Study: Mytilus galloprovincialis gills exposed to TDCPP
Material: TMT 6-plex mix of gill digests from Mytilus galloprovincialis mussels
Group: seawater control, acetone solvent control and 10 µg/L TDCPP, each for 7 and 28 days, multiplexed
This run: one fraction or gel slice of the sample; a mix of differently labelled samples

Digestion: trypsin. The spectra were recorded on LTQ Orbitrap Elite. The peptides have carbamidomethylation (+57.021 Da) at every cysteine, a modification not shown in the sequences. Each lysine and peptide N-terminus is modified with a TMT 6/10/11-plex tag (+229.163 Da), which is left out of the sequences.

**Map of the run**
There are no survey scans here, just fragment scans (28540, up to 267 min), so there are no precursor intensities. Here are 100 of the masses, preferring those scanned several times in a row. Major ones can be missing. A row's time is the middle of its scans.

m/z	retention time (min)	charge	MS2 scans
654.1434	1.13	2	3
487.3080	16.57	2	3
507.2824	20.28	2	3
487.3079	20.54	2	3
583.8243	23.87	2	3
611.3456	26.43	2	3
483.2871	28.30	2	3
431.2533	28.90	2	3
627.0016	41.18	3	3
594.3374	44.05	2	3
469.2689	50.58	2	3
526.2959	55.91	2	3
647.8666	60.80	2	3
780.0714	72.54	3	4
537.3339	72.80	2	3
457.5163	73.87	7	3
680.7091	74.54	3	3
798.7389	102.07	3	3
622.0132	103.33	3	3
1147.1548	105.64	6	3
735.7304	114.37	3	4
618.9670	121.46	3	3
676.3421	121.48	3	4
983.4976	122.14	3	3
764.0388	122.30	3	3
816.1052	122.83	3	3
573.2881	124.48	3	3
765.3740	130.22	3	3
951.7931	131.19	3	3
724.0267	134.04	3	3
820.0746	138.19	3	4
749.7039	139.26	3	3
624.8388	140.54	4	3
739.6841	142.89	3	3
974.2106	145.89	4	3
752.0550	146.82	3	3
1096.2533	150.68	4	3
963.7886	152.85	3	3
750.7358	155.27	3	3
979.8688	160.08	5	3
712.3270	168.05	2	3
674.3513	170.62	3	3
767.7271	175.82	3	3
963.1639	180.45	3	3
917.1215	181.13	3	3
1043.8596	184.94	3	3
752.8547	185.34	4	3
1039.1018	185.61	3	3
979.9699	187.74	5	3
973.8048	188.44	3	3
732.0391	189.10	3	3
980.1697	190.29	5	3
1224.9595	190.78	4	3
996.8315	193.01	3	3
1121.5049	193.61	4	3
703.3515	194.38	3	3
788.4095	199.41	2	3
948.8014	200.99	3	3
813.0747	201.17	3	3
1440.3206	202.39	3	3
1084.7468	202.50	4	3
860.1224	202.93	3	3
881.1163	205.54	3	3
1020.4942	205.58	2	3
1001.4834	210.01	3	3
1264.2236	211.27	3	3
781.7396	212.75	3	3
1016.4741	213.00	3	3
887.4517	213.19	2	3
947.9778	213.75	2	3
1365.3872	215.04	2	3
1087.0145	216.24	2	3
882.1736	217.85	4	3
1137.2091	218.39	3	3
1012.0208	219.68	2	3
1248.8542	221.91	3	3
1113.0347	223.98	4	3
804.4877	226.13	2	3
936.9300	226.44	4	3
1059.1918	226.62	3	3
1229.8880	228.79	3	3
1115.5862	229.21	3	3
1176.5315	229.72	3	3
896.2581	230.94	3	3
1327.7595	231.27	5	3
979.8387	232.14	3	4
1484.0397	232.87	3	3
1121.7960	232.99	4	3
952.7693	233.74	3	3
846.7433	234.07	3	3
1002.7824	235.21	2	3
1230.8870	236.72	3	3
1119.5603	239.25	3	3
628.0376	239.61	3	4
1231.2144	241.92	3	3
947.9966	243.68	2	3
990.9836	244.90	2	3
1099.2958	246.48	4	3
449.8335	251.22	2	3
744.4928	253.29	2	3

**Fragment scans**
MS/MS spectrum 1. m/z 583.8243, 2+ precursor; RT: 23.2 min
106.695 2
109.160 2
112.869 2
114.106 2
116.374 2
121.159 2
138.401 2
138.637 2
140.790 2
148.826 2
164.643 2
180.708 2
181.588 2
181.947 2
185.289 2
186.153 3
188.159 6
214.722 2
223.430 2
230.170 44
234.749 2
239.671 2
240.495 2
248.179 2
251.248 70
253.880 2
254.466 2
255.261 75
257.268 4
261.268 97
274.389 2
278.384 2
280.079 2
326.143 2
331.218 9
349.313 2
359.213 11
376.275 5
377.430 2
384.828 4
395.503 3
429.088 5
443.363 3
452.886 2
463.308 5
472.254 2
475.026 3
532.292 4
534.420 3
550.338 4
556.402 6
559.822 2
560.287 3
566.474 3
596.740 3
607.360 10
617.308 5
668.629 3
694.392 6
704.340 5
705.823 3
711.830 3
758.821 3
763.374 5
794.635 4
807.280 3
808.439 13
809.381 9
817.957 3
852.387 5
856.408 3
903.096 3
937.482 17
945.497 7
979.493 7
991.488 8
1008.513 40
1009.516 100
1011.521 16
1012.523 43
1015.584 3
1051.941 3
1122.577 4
Peak identities: 230.170 -> intact tag | 331.218 -> a(1) | 359.213 -> b(1) | 376.275 -> y(1) | 463.308 -> y(2) | 532.292 -> a(3) | 550.338 -> y(3) | 560.287 -> b(3) | 607.360 -> y(4) | 617.308 -> b(4) | 694.392 -> y(5) | 704.340 -> b(5) | 808.439 -> y(6)
Assignment: ENSGSSK (90%)

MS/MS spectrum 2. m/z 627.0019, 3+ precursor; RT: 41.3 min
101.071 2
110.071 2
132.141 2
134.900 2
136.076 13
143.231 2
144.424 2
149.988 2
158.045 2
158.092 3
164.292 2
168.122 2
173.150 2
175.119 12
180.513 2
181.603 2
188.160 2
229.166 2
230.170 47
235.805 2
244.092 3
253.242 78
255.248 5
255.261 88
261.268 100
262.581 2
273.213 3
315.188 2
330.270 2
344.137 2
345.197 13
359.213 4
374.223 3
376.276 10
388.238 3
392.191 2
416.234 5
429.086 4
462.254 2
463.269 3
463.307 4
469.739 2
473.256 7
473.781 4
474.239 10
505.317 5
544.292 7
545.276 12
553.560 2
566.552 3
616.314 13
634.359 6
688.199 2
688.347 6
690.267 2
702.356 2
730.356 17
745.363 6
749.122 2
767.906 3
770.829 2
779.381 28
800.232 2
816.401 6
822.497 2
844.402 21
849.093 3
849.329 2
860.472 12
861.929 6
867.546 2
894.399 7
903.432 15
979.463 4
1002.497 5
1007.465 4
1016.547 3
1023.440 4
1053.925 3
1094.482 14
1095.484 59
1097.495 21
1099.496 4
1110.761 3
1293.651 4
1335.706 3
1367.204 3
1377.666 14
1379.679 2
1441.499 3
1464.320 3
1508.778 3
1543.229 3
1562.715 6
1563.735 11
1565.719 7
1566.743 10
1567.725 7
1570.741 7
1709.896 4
Peak identities: 230.170 -> intact tag | 345.197 -> b(1) | 376.276 -> y(1) | 388.238 -> a(2) | 416.234 -> b(2) | 473.256 -> b(3) | 505.317 -> y(2) | 544.292 -> b(4) | 634.359 -> y(3) | 688.347 -> b(6) | 745.363 -> b(7) | 767.906 -> y(14)^2+ | 860.472 -> y(5)-NH3 | 903.432 -> b(9) | 1002.497 -> b(10) | 1016.547 -> y(7)-NH3 | 1335.706 -> y(11)
Assignment: DAGASGGTGVSREEK (90%)
Probably co-isolated: EDAANNYAR/2 at m/z 626.81, with 175.119 -> y(1) | 474.239 -> b(2) | 545.276 -> b(3) | 616.314 -> b(4) | 730.356 -> b(5) | 779.381 -> y(7) | 844.402 -> b(6) | 1007.465 -> b(7)

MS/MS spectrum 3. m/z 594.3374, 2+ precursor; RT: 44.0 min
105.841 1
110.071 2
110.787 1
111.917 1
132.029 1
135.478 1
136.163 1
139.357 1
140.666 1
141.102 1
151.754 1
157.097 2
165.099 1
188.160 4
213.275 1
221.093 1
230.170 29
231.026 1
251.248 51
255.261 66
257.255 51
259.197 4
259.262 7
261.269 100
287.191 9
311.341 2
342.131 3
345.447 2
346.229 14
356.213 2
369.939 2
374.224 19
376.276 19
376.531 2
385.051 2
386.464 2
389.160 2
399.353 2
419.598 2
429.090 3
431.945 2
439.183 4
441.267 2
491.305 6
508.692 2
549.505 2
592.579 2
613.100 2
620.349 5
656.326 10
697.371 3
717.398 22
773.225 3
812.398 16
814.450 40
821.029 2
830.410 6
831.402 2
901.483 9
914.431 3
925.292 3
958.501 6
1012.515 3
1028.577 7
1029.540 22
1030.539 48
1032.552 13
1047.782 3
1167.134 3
Peak identities: 230.170 -> intact tag | 259.197 -> a(1) | 287.191 -> b(1) | 342.131 -> internal PED | 346.229 -> a(2) | 356.213 -> b(2)-H2O | 374.224 -> b(2) | 376.276 -> y(1) | 439.183 -> internal PPED | 491.305 -> y(2) | 620.349 -> y(3) | 697.371 -> b(5) | 717.398 -> y(4) | 812.398 -> b(6) | 814.450 -> y(5) | 901.483 -> y(6)
Assignment: GSPPEDK (99%)

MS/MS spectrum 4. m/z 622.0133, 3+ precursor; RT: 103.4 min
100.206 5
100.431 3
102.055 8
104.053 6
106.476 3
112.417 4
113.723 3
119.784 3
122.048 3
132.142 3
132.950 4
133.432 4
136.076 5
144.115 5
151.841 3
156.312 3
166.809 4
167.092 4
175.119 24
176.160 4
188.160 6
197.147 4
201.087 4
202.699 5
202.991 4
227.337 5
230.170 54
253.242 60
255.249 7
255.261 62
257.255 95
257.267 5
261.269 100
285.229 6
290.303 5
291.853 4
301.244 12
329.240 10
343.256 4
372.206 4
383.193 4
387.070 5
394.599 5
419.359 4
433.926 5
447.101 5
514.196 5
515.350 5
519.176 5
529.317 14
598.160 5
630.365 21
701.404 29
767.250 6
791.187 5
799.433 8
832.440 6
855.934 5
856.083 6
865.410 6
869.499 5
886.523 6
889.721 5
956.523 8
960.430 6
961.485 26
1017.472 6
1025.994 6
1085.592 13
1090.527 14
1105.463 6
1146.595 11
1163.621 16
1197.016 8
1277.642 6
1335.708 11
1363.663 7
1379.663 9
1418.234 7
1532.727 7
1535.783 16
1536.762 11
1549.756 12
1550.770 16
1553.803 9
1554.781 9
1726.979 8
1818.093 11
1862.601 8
Peak identities: 102.055 -> Imm-E | 104.053 -> Imm-M | 175.119 -> y(1) | 230.170 -> intact tag | 301.244 -> a(1) | 329.240 -> b(1) | 515.350 -> y(2)-NH3 | 519.176 -> internal MEEE | 529.317 -> b(3) | 630.365 -> b(4) | 701.404 -> b(5) | 832.440 -> b(6) | 886.523 -> y(5)-NH3 | 961.485 -> b(7) | 1090.527 -> b(8) | 1146.595 -> y(7)-NH3 | 1163.621 -> y(7) | 1335.708 -> y(9) | 1535.783 -> y(11)
Assignment: VAETAMEEEIKR (99%)

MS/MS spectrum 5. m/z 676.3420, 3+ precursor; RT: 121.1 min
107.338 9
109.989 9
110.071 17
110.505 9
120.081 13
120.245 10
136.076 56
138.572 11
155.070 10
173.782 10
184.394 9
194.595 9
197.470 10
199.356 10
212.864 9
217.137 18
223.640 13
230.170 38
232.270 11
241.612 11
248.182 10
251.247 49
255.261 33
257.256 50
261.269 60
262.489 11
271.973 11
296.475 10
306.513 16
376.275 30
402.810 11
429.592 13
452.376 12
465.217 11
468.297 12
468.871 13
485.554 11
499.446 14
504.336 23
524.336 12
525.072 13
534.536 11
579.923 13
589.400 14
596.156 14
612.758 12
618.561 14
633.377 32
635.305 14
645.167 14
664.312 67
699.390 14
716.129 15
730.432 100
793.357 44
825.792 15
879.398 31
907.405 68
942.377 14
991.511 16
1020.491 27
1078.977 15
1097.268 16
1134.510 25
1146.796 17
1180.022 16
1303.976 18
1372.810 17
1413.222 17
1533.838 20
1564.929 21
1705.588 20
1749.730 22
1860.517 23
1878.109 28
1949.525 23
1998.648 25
Peak identities: 120.081 -> Imm-F | 136.076 -> Imm-Y | 230.170 -> intact tag | 376.275 -> y(1) | 504.336 -> y(2) | 633.377 -> y(3) | 664.312 -> b(4) | 730.432 -> y(4) | 793.357 -> b(5) | 907.405 -> b(6) | 1020.491 -> b(7) | 1134.510 -> b(8)
Assignment: GDFDENLNYPEQK (99%)

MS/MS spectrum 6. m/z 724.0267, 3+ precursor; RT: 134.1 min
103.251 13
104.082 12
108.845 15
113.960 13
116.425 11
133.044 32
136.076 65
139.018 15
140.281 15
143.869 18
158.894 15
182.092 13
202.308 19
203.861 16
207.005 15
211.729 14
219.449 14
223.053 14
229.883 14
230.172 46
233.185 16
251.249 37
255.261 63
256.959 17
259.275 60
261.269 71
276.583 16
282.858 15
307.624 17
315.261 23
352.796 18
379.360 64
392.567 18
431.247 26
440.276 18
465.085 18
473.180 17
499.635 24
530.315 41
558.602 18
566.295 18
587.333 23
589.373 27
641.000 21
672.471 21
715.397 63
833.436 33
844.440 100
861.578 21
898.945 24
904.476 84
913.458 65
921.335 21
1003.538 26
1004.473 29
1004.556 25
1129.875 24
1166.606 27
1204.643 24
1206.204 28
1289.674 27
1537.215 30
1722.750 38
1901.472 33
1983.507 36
Peak identities: 133.044 -> Imm-C(cam) | 136.076 -> Imm-Y | 230.172 -> intact tag | 431.247 -> b(2) | 530.315 -> b(3) | 587.333 -> b(4) | 589.373 -> y(5) | 715.397 -> b(5) | 833.436 -> y(7) | 844.440 -> b(6) | 904.476 -> y(8) | 1003.538 -> y(9) | 1004.473 -> b(7) | 1166.606 -> y(10)
Assignment: NSVGQECYVADEIITSR (99%)

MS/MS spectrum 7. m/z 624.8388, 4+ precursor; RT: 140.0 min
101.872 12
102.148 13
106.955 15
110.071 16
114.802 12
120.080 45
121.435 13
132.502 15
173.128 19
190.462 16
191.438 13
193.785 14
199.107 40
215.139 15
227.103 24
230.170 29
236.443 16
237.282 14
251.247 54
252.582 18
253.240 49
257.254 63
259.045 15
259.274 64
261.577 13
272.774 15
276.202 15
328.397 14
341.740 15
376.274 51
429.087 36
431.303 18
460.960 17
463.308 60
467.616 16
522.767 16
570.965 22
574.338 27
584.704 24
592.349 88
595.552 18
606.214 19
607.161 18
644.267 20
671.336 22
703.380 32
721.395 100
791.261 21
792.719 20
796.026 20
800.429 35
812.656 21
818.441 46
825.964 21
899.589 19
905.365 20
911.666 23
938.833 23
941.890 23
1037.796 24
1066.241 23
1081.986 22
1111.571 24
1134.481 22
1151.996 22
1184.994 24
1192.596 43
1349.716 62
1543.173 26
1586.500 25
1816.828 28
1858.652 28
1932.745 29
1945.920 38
Peak identities: 120.080 -> Imm-F | 230.170 -> intact tag | 376.274 -> y(1) | 463.308 -> y(2) | 574.338 -> y(3)-H2O | 592.349 -> y(3) | 703.380 -> y(4)-H2O | 721.395 -> y(4) | 800.429 -> y(5)-H2O | 818.441 -> y(5) | 1349.716 -> b(7)
Assignment: KLEEEFDELSPEESK (90%)

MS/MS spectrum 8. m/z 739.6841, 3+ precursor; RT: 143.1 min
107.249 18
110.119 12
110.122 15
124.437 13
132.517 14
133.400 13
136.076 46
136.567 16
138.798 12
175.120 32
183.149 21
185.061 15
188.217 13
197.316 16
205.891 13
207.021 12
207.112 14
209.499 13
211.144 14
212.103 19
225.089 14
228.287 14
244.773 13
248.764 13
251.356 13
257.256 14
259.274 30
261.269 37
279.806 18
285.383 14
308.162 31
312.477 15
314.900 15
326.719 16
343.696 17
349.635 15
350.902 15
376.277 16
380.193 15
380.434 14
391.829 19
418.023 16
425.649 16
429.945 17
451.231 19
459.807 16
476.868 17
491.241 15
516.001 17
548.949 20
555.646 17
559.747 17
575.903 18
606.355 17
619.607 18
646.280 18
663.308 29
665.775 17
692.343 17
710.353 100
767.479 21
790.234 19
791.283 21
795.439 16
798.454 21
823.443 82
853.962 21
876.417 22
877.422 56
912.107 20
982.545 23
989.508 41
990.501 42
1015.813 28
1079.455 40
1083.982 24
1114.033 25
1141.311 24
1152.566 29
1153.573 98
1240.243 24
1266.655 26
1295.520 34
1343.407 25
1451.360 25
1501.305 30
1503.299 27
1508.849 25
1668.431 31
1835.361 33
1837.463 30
Peak identities: 136.076 -> Imm-Y | 175.120 -> y(1) | 491.241 -> y(4) | 692.343 -> b(4)-H2O | 710.353 -> b(4) | 795.439 -> a(5) | 823.443 -> b(5) | 1079.455 -> y(9) | 1295.520 -> y(11)
Assignment: YSETLVSEMNVEDCGVR (90%)

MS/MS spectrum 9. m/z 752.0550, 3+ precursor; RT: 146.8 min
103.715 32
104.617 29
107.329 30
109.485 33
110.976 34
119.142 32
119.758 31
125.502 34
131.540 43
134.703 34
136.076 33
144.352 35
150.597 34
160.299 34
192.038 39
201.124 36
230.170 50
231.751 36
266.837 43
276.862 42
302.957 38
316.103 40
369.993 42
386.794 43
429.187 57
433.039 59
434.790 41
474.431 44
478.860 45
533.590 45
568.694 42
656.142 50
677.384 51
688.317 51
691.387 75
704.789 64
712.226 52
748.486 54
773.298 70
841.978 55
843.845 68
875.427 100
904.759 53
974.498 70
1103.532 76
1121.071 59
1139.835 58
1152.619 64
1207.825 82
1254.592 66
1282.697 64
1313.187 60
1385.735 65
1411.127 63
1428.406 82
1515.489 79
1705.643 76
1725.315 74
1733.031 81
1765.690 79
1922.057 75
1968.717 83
Peak identities: 230.170 -> intact tag | 691.387 -> y(4) | 875.427 -> b(7) | 974.498 -> b(8) | 1103.532 -> b(9)
Assignment: SVGDGETVEFDVVEGEK (90%)

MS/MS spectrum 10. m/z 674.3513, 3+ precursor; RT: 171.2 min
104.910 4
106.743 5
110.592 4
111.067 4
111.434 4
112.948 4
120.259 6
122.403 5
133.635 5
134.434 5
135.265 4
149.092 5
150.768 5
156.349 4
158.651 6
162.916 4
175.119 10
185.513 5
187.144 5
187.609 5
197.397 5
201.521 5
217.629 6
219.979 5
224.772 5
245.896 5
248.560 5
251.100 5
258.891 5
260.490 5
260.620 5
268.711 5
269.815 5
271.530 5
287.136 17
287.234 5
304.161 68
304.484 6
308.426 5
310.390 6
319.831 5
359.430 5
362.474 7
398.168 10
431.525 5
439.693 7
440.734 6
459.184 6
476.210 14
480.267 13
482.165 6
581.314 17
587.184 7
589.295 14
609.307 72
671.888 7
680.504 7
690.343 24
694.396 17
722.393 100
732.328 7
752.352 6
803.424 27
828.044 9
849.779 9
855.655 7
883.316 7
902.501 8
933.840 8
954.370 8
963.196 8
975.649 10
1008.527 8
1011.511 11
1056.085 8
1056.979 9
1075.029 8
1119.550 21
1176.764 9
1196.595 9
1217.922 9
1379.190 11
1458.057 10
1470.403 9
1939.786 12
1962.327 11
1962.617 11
Peak identities: 175.119 -> y(1) | 287.136 -> y(2)-NH3 | 304.161 -> y(2) | 398.168 -> internal PDGQ | 459.184 -> y(4)-NH3 | 476.210 -> y(4) | 480.267 -> b(2) | 581.314 -> a(3) | 589.295 -> y(5) | 609.307 -> b(3) | 690.343 -> y(6) | 694.396 -> a(4) | 722.393 -> b(4) | 803.424 -> y(7) | 902.501 -> y(8) | 1119.550 -> b(8)
Assignment: SYELPDGQVITIGDER (99%)

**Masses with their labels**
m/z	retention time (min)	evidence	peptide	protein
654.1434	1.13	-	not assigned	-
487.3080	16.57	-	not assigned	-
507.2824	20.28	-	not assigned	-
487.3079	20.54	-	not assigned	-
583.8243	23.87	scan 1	ENSGSSK	Elongation factor 1-delta (A0A8B6E013)
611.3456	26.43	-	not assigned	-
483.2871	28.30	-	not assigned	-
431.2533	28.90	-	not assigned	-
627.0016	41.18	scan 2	DAGASGGTGVSREEK	Dynein heavy chain, axonemal (A0A8B6DPS1)
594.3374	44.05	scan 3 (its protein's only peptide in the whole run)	GSPPEDK	Chitinase (A0A8B6E560) (rests on one peptide)
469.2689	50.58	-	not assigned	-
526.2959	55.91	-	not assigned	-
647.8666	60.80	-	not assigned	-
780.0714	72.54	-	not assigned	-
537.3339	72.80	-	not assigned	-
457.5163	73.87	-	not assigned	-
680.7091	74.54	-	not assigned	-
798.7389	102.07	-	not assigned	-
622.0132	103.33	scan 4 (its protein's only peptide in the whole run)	VAETAMEEEIKR	ATP-binding cassette, sub-family E, member 1 (A0A8B6BLR4) (rests on one peptide)
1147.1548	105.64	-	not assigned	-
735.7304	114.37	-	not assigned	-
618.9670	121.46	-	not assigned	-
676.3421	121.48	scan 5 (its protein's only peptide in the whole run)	GDFDENLNYPEQK	Vacuolar protein sorting-associated protein 29 (A0A8B6H0D6) (rests on one peptide)
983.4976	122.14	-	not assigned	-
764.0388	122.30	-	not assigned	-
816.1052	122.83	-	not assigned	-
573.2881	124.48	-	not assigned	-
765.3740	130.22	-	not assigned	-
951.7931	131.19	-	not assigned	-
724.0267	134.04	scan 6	NSVGQECYVADEIITSR	Leucyl aminopeptidase (A0A8B6EFR5)
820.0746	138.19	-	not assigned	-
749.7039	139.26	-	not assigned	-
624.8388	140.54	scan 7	KLEEEFDELSPEESK	Reticulocalbin-3 (A0A8B6F3F2)
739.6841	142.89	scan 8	YSETLVSEMNVEDCGVR	Collagen, type VI, alpha (A0A8B6H779)
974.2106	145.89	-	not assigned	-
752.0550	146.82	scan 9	SVGDGETVEFDVVEGEK	Y-box-binding protein 1 (A0A8B6CIF3)
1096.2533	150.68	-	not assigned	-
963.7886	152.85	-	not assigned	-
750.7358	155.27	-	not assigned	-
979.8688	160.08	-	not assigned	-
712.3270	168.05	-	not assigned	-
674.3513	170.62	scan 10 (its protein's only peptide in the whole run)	SYELPDGQVITIGDER	Actin (A0A8B6E8X9) (rests on one peptide)
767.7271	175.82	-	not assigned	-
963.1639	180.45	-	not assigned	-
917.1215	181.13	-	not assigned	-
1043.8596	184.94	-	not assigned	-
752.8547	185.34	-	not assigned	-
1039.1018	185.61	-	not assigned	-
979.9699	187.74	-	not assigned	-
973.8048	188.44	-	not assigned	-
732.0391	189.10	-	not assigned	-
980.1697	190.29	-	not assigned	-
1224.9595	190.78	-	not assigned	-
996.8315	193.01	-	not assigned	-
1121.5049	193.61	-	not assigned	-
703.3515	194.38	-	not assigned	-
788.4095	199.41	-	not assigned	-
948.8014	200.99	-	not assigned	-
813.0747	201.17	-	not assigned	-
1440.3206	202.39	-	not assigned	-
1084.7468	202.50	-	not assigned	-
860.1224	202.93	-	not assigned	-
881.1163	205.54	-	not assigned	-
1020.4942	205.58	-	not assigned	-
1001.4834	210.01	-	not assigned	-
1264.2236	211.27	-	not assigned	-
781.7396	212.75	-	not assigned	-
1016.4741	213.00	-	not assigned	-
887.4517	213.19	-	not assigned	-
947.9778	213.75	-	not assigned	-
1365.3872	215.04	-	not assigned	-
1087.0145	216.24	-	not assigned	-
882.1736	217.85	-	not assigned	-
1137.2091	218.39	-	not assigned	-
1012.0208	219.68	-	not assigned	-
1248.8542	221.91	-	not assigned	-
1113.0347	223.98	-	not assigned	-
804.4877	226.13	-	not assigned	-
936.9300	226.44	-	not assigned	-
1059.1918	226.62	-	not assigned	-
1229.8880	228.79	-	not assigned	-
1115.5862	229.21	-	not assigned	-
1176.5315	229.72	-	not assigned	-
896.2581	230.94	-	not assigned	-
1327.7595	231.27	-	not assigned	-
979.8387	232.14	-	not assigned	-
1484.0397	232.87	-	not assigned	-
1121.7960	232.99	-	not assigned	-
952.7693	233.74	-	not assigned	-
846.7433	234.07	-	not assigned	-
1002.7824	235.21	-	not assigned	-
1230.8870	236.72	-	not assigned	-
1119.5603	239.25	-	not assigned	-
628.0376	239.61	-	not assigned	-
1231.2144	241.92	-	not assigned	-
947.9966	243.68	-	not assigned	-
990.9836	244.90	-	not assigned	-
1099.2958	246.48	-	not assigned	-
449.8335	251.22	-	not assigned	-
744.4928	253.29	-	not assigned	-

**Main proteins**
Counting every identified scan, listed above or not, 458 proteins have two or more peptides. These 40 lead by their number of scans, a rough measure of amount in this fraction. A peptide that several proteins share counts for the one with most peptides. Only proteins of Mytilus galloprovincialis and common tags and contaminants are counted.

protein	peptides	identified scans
Rootletin (MGAL_10B030738, A0A8B6DTX0)	46	57
Uncharacterized protein (MGAL_10B077567, A0A8B6HIV7)	23	40
Spectrin alpha (MGAL_10B045158, A0A8B6D810)	21	23
Actin (MGAL_10B092169A, A0A8B6GYR0)	9	18
Tropomyosin (P91958)	14	17
Myosin heavy chain (MHC, Q9U0S7)	13	17
Dynein heavy chain, axonemal (MGAL_10B063050, A0A8B6DPS1)	13	16
Collagen, type VI, alpha (MGAL_10B022863, A0A8B6H779)	15	15
Paramyosin (O96064)	12	13
Uncharacterized protein (MGAL_10B083169, A0A8B6CU91)	7	12
Major vault protein (MGAL_10B062589, A0A8B6C847)	9	11
Na(+)/H(+) exchange regulatory cofactor NHE-RF1 (MGAL_10B090183, A0A8B6EU84)	8	11
Tubulin alpha chain (MGAL_10B051705, A0A8B6E981)	7	11
Uncharacterized protein (MGAL_10B054671, A0A8B6E647)	10	10
Myosin heavy chain (MGAL_10B062845, A0A8B6EPW8)	9	10
Spectrin beta chain (MGAL_10B079156, A0A8B6DD73)	9	10
SCO-spondin (MGAL_10B040589, A0A8B6DPQ0)	9	9
Calponin-homology (CH) domain-containing protein (MGAL_10B092334B, A0A8B6CDM1)	9	9
Protein disulfide-isomerase (MGAL_10B011470, A0A8B6EJ02)	7	9
Uncharacterized protein (MGAL_10B061575, A0A8B6EA84)	6	9
Hemicentin (MGAL_10B052986, A0A8B6GHQ6)	5	9
RNA-binding protein 4 (MGAL_10B054948, A0A8B6F942)	8	8
Nesprin-1 (MGAL_10B088968, A0A8B6F2T3)	7	8
Filamin (MGAL_10B000650, A0A8B6DL76)	7	8
Heat shock protein 90 (hsp90-2, C0Z203)	7	8
ATP synthase subunit alpha (MGAL_10B056553, A0A8B6CRC1)	7	8
Tektin (MGAL_10B039022, A0A8B6CY60)	7	8
Epidermal growth factor receptor kinase substrate 8 (MGAL_10B049922, A0A8B6GL66)	7	8
Tektin (MGAL_10B089700, A0A8B6FPY5)	6	8
Granulins domain-containing protein (MGAL_10B073416, A0A8B6EV71)	5	8
Isocitrate dehydrogenase [NADP] (MGAL_10B004483, I1VYX3)	7	7
Coiled-coil domain-containing protein 170 (MGAL_10B083858, A0A8B6BSQ3)	6	7
Mitochondria-eating protein (MGAL_10B062351, A0A8B6E895)	6	7
Leucyl aminopeptidase (MGAL_10B063438, A0A8B6EFR5)	6	7
RNA-binding protein 4 (MGAL_10B084481, A0A8B6FIE8)	6	7
Rootletin (MGAL_10B000947, A0A8B6DRF6)	6	7
Advillin (MGAL_10B091153, A0A8B6C281)	6	7
EF-hand domain-containing protein (MGAL_10B074860, A0A8B6GHU1)	5	7
Tubulin beta chain (MGAL_10B065237, A0A8B6EYF6)	5	7
Dyp-type peroxidase C-terminal domain-containing protein (MGAL_10B038734, A0A8B6GYJ9)	5	7